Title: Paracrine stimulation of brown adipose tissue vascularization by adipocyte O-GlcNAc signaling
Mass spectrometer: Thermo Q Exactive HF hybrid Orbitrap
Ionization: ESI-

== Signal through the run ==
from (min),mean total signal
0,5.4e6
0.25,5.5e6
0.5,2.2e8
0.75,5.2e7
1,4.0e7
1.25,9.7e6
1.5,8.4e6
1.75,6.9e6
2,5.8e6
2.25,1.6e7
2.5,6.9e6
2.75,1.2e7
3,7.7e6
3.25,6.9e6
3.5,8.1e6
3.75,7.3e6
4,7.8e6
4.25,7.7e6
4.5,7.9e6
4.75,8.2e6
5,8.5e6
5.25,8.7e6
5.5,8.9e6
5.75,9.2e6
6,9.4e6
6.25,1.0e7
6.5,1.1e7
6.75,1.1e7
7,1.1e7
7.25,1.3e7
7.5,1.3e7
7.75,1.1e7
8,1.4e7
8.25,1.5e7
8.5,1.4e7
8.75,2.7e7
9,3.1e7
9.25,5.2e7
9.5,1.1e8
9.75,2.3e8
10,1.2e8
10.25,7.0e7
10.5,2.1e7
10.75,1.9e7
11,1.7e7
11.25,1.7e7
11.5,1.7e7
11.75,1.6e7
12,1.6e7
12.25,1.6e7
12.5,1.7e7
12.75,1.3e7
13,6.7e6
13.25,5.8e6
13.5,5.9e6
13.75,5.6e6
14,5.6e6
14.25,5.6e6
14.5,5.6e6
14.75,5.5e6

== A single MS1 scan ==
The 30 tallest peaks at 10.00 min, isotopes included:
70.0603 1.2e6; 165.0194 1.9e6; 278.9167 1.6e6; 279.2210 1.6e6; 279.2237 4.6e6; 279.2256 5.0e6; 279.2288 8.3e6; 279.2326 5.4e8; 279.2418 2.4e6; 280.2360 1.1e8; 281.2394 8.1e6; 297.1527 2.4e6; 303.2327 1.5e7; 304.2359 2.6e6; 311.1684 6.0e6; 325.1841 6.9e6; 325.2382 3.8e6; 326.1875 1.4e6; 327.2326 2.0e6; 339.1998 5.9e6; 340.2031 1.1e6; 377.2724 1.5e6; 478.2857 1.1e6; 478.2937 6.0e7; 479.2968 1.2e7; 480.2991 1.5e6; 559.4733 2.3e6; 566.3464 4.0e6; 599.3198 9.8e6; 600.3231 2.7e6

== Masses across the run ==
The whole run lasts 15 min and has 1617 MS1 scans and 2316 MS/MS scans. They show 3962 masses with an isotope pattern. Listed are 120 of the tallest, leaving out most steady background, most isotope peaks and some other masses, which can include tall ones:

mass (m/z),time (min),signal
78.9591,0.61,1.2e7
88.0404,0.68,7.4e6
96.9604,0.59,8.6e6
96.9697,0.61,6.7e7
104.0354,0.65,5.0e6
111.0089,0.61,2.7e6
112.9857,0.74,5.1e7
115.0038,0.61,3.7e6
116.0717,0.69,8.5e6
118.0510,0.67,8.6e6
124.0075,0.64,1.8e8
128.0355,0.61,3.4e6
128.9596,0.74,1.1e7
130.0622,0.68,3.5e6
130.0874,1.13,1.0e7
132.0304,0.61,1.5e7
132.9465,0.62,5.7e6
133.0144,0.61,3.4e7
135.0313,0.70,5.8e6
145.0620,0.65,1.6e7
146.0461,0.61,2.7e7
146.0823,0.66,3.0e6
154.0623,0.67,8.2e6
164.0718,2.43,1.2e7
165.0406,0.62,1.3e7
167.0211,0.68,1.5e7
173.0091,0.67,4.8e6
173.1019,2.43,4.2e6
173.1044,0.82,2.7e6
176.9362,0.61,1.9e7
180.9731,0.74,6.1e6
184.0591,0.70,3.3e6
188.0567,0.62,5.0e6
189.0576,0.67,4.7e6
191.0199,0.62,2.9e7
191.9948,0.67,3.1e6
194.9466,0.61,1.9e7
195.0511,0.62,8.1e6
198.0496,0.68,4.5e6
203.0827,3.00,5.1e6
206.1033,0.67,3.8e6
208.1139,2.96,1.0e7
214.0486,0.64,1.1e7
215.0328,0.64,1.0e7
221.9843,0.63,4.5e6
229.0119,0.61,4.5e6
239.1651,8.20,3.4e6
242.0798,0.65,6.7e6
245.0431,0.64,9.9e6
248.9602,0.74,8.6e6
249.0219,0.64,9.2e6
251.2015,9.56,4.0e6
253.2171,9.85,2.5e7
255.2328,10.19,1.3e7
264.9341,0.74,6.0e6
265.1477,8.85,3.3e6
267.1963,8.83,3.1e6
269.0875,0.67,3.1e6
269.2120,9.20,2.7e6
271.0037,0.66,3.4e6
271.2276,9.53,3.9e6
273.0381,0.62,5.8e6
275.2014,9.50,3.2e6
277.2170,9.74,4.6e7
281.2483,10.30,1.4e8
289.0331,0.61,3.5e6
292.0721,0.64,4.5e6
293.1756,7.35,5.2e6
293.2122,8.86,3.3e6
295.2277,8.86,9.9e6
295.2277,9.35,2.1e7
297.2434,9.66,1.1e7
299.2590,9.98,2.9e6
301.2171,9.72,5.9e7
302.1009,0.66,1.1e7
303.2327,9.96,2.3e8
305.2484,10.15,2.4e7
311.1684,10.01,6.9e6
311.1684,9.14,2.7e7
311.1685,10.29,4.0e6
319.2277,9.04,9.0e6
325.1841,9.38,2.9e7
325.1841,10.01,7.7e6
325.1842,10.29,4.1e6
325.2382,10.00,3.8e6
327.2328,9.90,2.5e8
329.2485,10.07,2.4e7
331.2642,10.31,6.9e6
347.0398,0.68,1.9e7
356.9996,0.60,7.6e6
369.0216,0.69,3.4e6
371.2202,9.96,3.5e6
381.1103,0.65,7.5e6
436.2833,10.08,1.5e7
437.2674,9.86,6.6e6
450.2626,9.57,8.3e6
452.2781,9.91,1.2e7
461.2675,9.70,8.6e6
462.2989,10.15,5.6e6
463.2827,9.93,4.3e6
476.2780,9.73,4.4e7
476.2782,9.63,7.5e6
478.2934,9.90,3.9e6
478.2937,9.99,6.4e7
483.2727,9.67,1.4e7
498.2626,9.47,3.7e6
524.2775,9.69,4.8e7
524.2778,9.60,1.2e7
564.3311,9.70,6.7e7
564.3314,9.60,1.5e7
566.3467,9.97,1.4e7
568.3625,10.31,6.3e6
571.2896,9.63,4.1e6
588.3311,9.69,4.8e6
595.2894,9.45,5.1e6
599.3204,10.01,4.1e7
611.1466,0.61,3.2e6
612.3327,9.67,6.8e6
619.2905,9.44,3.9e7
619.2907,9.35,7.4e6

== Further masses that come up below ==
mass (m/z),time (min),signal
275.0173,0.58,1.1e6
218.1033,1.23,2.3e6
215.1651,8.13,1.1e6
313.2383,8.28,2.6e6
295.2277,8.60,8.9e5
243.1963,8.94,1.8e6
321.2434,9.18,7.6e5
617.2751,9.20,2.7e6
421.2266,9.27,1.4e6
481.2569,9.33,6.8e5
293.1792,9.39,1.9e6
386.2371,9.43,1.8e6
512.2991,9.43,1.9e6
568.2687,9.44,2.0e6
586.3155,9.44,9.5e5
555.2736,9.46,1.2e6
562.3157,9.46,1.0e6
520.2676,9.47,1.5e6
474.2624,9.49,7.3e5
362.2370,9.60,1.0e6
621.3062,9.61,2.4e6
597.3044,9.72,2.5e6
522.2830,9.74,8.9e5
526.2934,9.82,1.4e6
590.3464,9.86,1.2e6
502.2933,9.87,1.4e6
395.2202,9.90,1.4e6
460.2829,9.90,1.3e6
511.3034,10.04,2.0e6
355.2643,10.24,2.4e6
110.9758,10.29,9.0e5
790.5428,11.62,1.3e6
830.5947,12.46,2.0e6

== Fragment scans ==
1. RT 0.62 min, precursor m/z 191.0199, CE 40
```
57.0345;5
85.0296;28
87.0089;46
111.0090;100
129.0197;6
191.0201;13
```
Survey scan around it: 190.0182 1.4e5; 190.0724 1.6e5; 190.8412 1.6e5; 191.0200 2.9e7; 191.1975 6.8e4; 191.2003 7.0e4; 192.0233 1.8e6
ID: Fragment formulas: 129.0197 C5H5O4-, 111.0090 C5H3O3-, 87.0089 C3H3O3-, 85.0296 C4H5O2-. Neutral formula C6H8O7 ([M-H]-); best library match Citric acid, SMILES C(C(=O)O)C(O)(CC(=O)O)C(=O)O.

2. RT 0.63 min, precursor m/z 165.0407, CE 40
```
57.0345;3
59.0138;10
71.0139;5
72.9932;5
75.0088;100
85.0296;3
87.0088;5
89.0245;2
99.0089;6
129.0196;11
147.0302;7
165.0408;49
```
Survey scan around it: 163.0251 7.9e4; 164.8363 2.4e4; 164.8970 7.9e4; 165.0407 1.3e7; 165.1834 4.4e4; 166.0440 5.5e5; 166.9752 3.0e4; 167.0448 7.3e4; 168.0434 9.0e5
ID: Neutral losses: 2 H2O to 129.0196. Fragments: 129.0196 C5H5O4-, 75.0088 C2H3O3-. [M-H]- of C5H10O6, probably Xylonic acid, O=C(O)C(O)C(O)C(O)CO.
Chance of each structure for C5H10O6 [M-H]-:
Xylonic acid, O=C(O)C(O)C(O)C(O)CO, p=0.78
not listed, p=0.22

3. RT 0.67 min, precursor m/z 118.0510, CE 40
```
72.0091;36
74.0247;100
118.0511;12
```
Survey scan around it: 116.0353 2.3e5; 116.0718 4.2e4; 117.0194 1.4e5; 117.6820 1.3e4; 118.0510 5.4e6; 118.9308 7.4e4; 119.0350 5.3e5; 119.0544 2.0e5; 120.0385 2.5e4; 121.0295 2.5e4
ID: Peaks explained: 74.0247 C2H4NO2-, 72.0091 C2H2NO2-. threonine, CC(O)C(N)C(=O)O; C4H9NO3, [M-H]-. No standard was run.
Chance of each structure for C4H9NO3 [M-H]-:
threonine, CC(O)C(N)C(=O)O, p=0.93
not listed, p=0.07

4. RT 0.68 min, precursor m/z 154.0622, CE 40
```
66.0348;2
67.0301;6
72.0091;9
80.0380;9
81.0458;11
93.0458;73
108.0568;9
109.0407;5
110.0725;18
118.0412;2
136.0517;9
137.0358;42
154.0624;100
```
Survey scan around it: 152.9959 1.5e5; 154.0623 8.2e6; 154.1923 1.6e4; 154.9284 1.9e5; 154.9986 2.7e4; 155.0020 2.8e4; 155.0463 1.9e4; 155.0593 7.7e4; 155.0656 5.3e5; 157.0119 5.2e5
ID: Fragment formulas: 137.0358 C6H5N2O2-, 110.0725 C5H8N3-, 93.0458 C5H5N2-. Neutral formula C6H9N3O2 ([M-H]-); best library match histidine, SMILES NC(Cc1cnc[nH]1)C(=O)O. Isomers are not excluded.

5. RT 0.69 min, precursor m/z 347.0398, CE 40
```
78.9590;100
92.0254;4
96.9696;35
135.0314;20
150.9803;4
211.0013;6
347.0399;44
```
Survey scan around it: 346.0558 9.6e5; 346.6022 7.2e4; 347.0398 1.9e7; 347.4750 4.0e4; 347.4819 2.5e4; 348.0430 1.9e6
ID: Assigned ions: 96.9696 H2O4P-, 78.9590 O3P-. Level 2: Inosine-5'-monophosphate | C10H13N4O8P | [M-H]- | O=c1nc[nH]c2c1ncn2C1OC(COP(=O)(O)O)C(O)C1O

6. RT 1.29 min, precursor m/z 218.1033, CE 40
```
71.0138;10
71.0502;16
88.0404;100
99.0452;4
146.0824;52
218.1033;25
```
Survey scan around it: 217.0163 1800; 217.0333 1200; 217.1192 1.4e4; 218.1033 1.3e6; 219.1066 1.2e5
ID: Fragment formulas: 146.0824 C6H12NO3-, 88.0404 C3H6NO2-, 71.0502 C4H7O-, 71.0138 C3H3O2-. [M-H]- of pantothenic acid (C9H17NO5); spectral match. C(O)(C(=O)NCCC(=O)O)C(C)(C)CO

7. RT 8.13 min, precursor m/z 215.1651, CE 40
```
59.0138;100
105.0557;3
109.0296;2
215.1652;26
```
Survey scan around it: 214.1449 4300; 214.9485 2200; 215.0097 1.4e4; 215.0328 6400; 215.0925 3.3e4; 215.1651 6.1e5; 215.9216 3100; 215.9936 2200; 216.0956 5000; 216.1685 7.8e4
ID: Likely 3-hydroxylauric acid, CCCCCCCCCC(O)CC(=O)O or a close isomer (C12H24O3, [M-H]-).

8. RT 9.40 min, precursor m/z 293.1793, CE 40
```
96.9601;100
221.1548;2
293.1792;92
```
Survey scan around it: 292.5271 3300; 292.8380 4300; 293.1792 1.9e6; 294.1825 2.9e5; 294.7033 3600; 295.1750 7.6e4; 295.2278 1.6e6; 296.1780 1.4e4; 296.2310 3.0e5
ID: [M-H]- of C14H30O4S; a weak lead is Myristyl sulfate, CCCCCCCCCCCCCCOS(=O)(=O)O or something close to it.

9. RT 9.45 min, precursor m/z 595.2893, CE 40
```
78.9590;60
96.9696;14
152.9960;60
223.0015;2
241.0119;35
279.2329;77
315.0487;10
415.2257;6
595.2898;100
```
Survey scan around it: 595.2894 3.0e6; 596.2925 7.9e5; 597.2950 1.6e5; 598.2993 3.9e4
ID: Peaks explained: 279.2329 C18H31O2-, 152.9960 C3H6O5P-, 78.9590 O3P-. LPI 18:2, C27H49O12P, [M-H]-; lysophosphatidylinositol by its class-specific fragments.

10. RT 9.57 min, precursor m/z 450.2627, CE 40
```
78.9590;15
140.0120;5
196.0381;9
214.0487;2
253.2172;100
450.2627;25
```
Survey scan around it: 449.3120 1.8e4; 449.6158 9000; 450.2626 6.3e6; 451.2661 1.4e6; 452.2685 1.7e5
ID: Peaks explained: 253.2172 C16H29O2-, 196.0381 C5H11NO5P-, 140.0120 C2H7NO4P-, 78.9590 O3P-. Fragments are those of a lysophosphatidylethanolamine. Mass fits LPE 16:1, C21H42NO7P, as [M-H]-. Double-bond position and branching are not determined.

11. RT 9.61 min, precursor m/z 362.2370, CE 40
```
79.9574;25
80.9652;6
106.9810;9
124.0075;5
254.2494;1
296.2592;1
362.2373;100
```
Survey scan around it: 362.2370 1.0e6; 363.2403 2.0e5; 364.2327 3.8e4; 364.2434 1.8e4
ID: Assigned ions: 124.0075 C2H6NO3S-, 106.9810 C2H3O3S-, 80.9652 HO3S-. Likely Tau-C16:0, CCCCCCCCCCCCCCCC(=O)NCCS(=O)(=O)O or a close isomer (C18H37NO4S, [M-H]-).

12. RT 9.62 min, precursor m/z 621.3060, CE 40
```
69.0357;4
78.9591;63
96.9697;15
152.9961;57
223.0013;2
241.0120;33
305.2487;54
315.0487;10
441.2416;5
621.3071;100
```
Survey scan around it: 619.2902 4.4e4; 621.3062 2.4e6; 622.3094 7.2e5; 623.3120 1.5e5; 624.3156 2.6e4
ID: Fragments: 305.2487 C20H33O2-, 241.0120 C6H10O8P-, 152.9961 C3H6O5P-, 78.9591 O3P-. lysophosphatidylinositol; LPI 20:3; C29H51O12P; [M-H]-.

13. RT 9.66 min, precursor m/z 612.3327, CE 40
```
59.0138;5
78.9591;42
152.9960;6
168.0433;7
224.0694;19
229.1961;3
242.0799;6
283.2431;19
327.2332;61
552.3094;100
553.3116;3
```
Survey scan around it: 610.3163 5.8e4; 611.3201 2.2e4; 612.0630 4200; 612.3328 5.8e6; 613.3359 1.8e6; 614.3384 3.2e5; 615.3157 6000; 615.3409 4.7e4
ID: Fragment formulas: 552.3094 C29H47NO7P-, 327.2332 C22H31O2-, 78.9591 O3P-. lysophosphatidylcholine; LPC 22:6; C30H50NO7P; [M+HCOO]-.

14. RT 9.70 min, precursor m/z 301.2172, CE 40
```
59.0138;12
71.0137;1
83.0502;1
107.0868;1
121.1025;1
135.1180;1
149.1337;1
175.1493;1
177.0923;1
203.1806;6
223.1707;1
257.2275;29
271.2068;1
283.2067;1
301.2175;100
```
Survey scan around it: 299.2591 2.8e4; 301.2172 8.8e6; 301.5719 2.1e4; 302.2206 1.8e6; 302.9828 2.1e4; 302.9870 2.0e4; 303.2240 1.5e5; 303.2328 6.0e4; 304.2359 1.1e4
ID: Fragment formulas: 257.2275 C19H29-, 203.1806 C15H23-, 59.0138 C2H3O2-. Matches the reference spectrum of FA 20:5: C20H30O2, ion [M-H]-.

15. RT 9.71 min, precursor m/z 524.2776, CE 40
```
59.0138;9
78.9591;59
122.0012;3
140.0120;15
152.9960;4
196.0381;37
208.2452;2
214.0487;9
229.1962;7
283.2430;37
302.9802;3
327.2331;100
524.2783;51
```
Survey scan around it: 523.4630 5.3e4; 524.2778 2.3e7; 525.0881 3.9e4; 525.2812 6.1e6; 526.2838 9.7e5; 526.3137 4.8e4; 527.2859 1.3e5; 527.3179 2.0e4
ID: Fragments: 327.2331 C22H31O2-, 283.2430 C21H31-, 214.0487 C5H13NO6P-, 196.0381 C5H11NO5P-, 140.0120 C2H7NO4P-, 78.9591 O3P-. [M-H]- of LPE 22:6, C27H44NO7P (rule-based lipid annotation).

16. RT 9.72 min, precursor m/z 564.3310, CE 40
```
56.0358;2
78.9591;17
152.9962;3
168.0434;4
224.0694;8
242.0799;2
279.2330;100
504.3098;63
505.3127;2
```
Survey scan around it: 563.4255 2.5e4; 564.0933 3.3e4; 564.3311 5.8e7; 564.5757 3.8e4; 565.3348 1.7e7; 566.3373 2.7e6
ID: Lipid: LPC 18:2 (C26H50NO7P, [M+HCOO]-). Double-bond position and branching are not determined.

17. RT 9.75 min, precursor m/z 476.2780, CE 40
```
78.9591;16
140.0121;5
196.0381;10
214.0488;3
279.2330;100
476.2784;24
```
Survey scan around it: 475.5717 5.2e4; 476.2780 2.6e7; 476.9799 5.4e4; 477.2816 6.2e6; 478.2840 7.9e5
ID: Assigned product ions: 279.2330 C18H31O2-, 196.0381 C5H11NO5P-, 78.9591 O3P-. lysophosphatidylethanolamine; LPE 18:2; C23H44NO7P; [M-H]-. Double-bond position and branching are not determined.

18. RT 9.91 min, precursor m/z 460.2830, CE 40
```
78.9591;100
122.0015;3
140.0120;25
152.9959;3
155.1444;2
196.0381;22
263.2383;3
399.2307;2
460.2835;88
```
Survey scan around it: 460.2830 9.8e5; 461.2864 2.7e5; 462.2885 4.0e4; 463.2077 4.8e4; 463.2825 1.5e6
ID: Assigned ions: 196.0381 C5H11NO5P-, 140.0120 C2H7NO4P-, 78.9591 O3P-. Tentatively the lipid LPE O-18:3 (C23H44NO6P, [M-H]-).

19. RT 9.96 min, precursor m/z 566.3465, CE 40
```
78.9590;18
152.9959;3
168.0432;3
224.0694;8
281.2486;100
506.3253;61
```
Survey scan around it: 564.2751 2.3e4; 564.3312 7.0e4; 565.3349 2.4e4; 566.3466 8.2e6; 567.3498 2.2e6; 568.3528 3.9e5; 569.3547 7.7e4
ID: Assigned ions: 506.3253 C25H49NO7P-, 281.2486 C18H33O2-, 78.9590 O3P-. [M+HCOO]- of LPC 18:1, C26H52NO7P (rule-based lipid annotation).

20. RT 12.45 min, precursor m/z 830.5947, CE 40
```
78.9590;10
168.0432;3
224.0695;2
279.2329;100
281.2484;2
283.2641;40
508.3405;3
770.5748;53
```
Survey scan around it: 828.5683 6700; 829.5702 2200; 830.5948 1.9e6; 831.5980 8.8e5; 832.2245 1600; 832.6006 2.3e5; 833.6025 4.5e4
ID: Assigned product ions: 283.2641 C18H35O2-, 279.2329 C18H31O2-. PC 18:0_18:2, C44H84NO8P, [M+HCOO]-; phosphatidylcholine by its class-specific fragments.

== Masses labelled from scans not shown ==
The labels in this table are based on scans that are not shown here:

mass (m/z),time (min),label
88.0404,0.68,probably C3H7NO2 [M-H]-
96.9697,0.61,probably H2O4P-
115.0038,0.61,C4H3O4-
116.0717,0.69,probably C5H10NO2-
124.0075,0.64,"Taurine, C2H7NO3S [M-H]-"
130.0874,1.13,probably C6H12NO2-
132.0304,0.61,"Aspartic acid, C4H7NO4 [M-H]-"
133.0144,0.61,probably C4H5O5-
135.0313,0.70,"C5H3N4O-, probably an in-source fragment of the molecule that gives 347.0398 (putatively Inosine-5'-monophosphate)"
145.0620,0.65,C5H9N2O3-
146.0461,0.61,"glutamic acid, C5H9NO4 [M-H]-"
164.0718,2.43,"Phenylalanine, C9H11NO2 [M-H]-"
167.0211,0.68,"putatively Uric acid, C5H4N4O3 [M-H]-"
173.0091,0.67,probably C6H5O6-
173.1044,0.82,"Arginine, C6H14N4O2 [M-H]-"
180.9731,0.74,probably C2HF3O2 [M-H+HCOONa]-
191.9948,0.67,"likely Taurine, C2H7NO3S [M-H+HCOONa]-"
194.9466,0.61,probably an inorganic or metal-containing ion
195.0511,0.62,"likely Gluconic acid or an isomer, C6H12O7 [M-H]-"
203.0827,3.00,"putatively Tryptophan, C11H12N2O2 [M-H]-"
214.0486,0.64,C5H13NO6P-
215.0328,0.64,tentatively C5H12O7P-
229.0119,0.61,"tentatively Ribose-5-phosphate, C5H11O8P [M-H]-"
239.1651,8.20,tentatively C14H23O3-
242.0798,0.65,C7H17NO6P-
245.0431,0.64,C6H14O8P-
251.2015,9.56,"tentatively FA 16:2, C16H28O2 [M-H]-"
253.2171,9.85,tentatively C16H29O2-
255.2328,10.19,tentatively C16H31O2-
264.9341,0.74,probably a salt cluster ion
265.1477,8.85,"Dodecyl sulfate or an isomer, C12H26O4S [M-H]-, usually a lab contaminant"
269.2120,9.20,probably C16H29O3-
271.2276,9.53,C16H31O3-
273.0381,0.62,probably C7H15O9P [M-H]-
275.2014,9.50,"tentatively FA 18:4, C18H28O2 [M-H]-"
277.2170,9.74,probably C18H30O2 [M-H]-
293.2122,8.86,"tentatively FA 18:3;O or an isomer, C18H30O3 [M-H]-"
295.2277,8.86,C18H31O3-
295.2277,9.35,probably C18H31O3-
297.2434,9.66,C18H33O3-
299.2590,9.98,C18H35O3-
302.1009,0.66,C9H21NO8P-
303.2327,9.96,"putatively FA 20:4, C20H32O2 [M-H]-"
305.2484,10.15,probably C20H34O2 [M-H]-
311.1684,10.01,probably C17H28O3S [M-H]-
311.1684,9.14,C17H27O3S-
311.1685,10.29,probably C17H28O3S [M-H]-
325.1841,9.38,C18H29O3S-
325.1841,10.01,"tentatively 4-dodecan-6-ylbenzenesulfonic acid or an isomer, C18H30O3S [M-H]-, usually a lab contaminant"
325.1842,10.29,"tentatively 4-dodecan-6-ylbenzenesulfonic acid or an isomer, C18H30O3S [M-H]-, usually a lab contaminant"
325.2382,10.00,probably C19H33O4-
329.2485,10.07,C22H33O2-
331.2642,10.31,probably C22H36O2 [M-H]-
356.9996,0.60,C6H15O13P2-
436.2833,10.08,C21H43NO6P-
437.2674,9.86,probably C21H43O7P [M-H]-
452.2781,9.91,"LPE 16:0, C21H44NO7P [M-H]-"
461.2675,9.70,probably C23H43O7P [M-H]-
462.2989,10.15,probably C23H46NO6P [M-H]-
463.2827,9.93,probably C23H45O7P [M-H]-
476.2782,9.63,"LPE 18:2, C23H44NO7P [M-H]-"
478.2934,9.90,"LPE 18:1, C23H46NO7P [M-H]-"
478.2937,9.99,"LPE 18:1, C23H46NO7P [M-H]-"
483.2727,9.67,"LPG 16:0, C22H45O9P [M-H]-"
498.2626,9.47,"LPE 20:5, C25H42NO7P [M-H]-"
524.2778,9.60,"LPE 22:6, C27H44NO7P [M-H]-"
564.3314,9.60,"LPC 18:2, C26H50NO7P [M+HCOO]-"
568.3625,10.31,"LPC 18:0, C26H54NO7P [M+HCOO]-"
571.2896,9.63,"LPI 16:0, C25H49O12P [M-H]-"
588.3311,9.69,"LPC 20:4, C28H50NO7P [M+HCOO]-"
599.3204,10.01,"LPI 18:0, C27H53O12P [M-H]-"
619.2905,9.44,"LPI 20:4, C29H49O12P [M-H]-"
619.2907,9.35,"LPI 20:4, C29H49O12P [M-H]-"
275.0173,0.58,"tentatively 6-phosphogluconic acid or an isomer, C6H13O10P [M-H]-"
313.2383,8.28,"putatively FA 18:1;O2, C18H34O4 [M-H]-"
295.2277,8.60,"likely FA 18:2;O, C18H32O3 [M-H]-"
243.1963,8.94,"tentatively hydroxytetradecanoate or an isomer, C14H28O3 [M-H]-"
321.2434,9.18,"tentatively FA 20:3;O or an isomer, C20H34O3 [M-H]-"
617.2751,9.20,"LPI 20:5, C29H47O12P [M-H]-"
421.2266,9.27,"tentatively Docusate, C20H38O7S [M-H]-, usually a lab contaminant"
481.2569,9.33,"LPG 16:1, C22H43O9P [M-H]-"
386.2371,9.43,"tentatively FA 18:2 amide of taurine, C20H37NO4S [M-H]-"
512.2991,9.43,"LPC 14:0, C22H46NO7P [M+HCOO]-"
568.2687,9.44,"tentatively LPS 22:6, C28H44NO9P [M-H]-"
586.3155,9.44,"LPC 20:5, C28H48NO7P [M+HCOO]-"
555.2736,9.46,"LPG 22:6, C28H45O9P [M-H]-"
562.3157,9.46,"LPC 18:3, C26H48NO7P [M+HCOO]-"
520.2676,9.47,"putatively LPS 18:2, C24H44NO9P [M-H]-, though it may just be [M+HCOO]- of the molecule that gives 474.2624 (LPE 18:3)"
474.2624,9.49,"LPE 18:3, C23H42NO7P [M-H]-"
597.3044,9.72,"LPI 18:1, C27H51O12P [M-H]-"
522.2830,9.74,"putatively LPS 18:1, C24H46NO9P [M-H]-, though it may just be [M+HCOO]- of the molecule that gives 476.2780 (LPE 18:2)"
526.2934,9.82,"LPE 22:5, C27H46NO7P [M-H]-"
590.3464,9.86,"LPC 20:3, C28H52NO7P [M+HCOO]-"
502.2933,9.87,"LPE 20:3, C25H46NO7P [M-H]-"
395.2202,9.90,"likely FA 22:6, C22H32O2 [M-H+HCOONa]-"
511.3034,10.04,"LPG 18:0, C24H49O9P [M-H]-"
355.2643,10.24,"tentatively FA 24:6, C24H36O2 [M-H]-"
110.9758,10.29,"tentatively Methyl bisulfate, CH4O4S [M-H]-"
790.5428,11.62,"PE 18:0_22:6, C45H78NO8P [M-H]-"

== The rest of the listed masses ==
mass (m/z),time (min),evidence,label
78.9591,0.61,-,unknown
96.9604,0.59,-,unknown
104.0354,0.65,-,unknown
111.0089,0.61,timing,probably an in-source fragment of the molecule that gives 191.0199 (putatively Citric acid)
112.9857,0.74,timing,probably [M-H]- of the molecule that gives 180.9731 (C2HF3O2)
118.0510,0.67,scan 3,"threonine, C4H9NO3 [M-H]-"
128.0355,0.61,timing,probably [M-H-H2O]- of the molecule that gives 146.0461 (glutamic acid)
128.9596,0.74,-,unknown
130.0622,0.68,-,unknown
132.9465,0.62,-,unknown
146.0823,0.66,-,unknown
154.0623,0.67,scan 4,"putatively histidine, C6H9N3O2 [M-H]-"
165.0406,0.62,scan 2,"likely Xylonic acid, C5H10O6 [M-H]-"
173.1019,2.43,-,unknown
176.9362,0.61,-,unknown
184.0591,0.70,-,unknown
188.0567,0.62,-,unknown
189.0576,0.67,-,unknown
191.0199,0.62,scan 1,"putatively Citric acid, C6H8O7 [M-H]-"
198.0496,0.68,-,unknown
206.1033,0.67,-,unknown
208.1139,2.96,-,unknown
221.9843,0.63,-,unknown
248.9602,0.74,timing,probably [2M+Na-2H]- of the molecule that gives 180.9731 (C2HF3O2)
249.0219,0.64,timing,probably [2M-H]- of the molecule that gives 124.0075 (Taurine)
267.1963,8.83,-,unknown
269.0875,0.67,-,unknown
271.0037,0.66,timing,probably [2M+Na-2H]- of the molecule that gives 124.0075 (Taurine)
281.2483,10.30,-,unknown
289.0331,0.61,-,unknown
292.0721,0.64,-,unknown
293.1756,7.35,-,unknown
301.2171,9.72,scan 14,"putatively FA 20:5, C20H30O2 [M-H]-"
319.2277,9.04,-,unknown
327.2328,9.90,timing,probably [M-H]- of the molecule that gives 395.2202 (likely FA 22:6)
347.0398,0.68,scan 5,"putatively Inosine-5'-monophosphate, C10H13N4O8P [M-H]-"
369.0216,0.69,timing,probably [M+Na-2H]- of the molecule that gives 347.0398 (putatively Inosine-5'-monophosphate)
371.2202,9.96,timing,probably [M-H+HCOONa]- of the molecule that gives 303.2327 (putatively FA 20:4)
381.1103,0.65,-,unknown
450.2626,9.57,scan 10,"LPE 16:1, C21H42NO7P [M-H]-"
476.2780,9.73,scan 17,"LPE 18:2, C23H44NO7P [M-H]-"
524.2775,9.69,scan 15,"LPE 22:6, C27H44NO7P [M-H]-"
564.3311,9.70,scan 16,"LPC 18:2, C26H50NO7P [M+HCOO]-"
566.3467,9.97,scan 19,"LPC 18:1, C26H52NO7P [M+HCOO]-"
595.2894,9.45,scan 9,"LPI 18:2, C27H49O12P [M-H]-"
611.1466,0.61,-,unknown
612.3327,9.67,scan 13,"LPC 22:6, C30H50NO7P [M+HCOO]-"
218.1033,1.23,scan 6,"putatively pantothenic acid, C9H17NO5 [M-H]-"
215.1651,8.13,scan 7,"likely 3-hydroxylauric acid or an isomer, C12H24O3 [M-H]-"
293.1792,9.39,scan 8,"tentatively Myristyl sulfate or an isomer, C14H30O4S [M-H]-, usually a lab contaminant"
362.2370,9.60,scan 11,"likely Tau-C16:0 or an isomer, C18H37NO4S [M-H]-"
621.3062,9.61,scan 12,"LPI 20:3, C29H51O12P [M-H]-"
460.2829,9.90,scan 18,"tentatively LPE O-18:3, C23H44NO6P [M-H]-"
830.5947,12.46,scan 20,"PC 18:0_18:2, C44H84NO8P [M+HCOO]-"

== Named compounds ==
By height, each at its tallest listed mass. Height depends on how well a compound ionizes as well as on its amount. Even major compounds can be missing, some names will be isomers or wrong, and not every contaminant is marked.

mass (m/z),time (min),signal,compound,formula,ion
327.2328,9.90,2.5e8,likely FA 22:6,C22H32O2,probably [M-H]-
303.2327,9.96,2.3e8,putatively FA 20:4,C20H32O2,[M-H]-
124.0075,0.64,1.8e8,Taurine,C2H7NO3S,[M-H]-
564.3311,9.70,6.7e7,LPC 18:2,C26H50NO7P,[M+HCOO]-
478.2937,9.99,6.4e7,LPE 18:1,C23H46NO7P,[M-H]-
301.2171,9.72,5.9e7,putatively FA 20:5,C20H30O2,[M-H]-
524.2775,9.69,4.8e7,LPE 22:6,C27H44NO7P,[M-H]-
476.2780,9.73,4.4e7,LPE 18:2,C23H44NO7P,[M-H]-
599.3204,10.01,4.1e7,LPI 18:0,C27H53O12P,[M-H]-
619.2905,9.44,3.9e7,LPI 20:4,C29H49O12P,[M-H]-
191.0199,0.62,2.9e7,putatively Citric acid,C6H8O7,[M-H]-
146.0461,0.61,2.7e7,glutamic acid,C5H9NO4,[M-H]-
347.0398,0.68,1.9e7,putatively Inosine-5'-monophosphate,C10H13N4O8P,[M-H]-
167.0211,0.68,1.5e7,putatively Uric acid,C5H4N4O3,[M-H]-
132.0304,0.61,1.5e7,Aspartic acid,C4H7NO4,[M-H]-
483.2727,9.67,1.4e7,LPG 16:0,C22H45O9P,[M-H]-
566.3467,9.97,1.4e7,LPC 18:1,C26H52NO7P,[M+HCOO]-
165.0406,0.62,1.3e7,likely Xylonic acid,C5H10O6,[M-H]-
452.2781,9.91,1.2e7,LPE 16:0,C21H44NO7P,[M-H]-
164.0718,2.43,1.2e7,Phenylalanine,C9H11NO2,[M-H]-
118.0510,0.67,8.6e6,threonine,C4H9NO3,[M-H]-
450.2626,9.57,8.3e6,LPE 16:1,C21H42NO7P,[M-H]-
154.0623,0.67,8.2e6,putatively histidine,C6H9N3O2,[M-H]-
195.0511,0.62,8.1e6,likely Gluconic acid or an isomer,C6H12O7,[M-H]-
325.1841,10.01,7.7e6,"tentatively 4-dodecan-6-ylbenzenesulfonic acid or an isomer, usually a lab contaminant",C18H30O3S,[M-H]-
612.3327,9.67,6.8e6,LPC 22:6,C30H50NO7P,[M+HCOO]-
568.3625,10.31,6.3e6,LPC 18:0,C26H54NO7P,[M+HCOO]-
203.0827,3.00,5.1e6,putatively Tryptophan,C11H12N2O2,[M-H]-
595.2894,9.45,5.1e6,LPI 18:2,C27H49O12P,[M-H]-
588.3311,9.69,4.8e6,LPC 20:4,C28H50NO7P,[M+HCOO]-
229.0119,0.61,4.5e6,tentatively Ribose-5-phosphate,C5H11O8P,[M-H]-
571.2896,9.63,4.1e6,LPI 16:0,C25H49O12P,[M-H]-
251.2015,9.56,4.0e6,tentatively FA 16:2,C16H28O2,[M-H]-
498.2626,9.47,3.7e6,LPE 20:5,C25H42NO7P,[M-H]-
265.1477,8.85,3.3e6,"Dodecyl sulfate or an isomer, usually a lab contaminant",C12H26O4S,[M-H]-
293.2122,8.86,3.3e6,tentatively FA 18:3;O or an isomer,C18H30O3,[M-H]-
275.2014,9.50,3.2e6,tentatively FA 18:4,C18H28O2,[M-H]-
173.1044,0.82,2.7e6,Arginine,C6H14N4O2,[M-H]-
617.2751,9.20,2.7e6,LPI 20:5,C29H47O12P,[M-H]-
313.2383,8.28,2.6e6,putatively FA 18:1;O2,C18H34O4,[M-H]-
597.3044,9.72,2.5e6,LPI 18:1,C27H51O12P,[M-H]-
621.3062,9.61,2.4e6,LPI 20:3,C29H51O12P,[M-H]-
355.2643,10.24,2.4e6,tentatively FA 24:6,C24H36O2,[M-H]-
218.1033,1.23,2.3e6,putatively pantothenic acid,C9H17NO5,[M-H]-
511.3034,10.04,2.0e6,LPG 18:0,C24H49O9P,[M-H]-
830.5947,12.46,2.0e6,PC 18:0_18:2,C44H84NO8P,[M+HCOO]-
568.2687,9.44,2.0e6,tentatively LPS 22:6,C28H44NO9P,[M-H]-
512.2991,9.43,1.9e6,LPC 14:0,C22H46NO7P,[M+HCOO]-
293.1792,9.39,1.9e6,"tentatively Myristyl sulfate or an isomer, usually a lab contaminant",C14H30O4S,[M-H]-
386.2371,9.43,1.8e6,tentatively FA 18:2 amide of taurine,C20H37NO4S,[M-H]-
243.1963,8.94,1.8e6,tentatively hydroxytetradecanoate or an isomer,C14H28O3,[M-H]-
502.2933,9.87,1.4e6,LPE 20:3,C25H46NO7P,[M-H]-
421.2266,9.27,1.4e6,"tentatively Docusate, usually a lab contaminant",C20H38O7S,[M-H]-
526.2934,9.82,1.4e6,LPE 22:5,C27H46NO7P,[M-H]-
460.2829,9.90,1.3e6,tentatively LPE O-18:3,C23H44NO6P,[M-H]-
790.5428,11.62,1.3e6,PE 18:0_22:6,C45H78NO8P,[M-H]-
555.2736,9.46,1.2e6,LPG 22:6,C28H45O9P,[M-H]-
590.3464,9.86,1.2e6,LPC 20:3,C28H52NO7P,[M+HCOO]-
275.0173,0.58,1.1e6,tentatively 6-phosphogluconic acid or an isomer,C6H13O10P,[M-H]-
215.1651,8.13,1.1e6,likely 3-hydroxylauric acid or an isomer,C12H24O3,[M-H]-
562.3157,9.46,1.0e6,LPC 18:3,C26H48NO7P,[M+HCOO]-
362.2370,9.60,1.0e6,likely Tau-C16:0 or an isomer,C18H37NO4S,[M-H]-
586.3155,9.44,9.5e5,LPC 20:5,C28H48NO7P,[M+HCOO]-
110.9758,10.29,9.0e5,tentatively Methyl bisulfate,CH4O4S,[M-H]-
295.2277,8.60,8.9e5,likely FA 18:2;O,C18H32O3,[M-H]-
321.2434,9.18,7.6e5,tentatively FA 20:3;O or an isomer,C20H34O3,[M-H]-
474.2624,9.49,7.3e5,LPE 18:3,C23H42NO7P,[M-H]-
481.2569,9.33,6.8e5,LPG 16:1,C22H43O9P,[M-H]-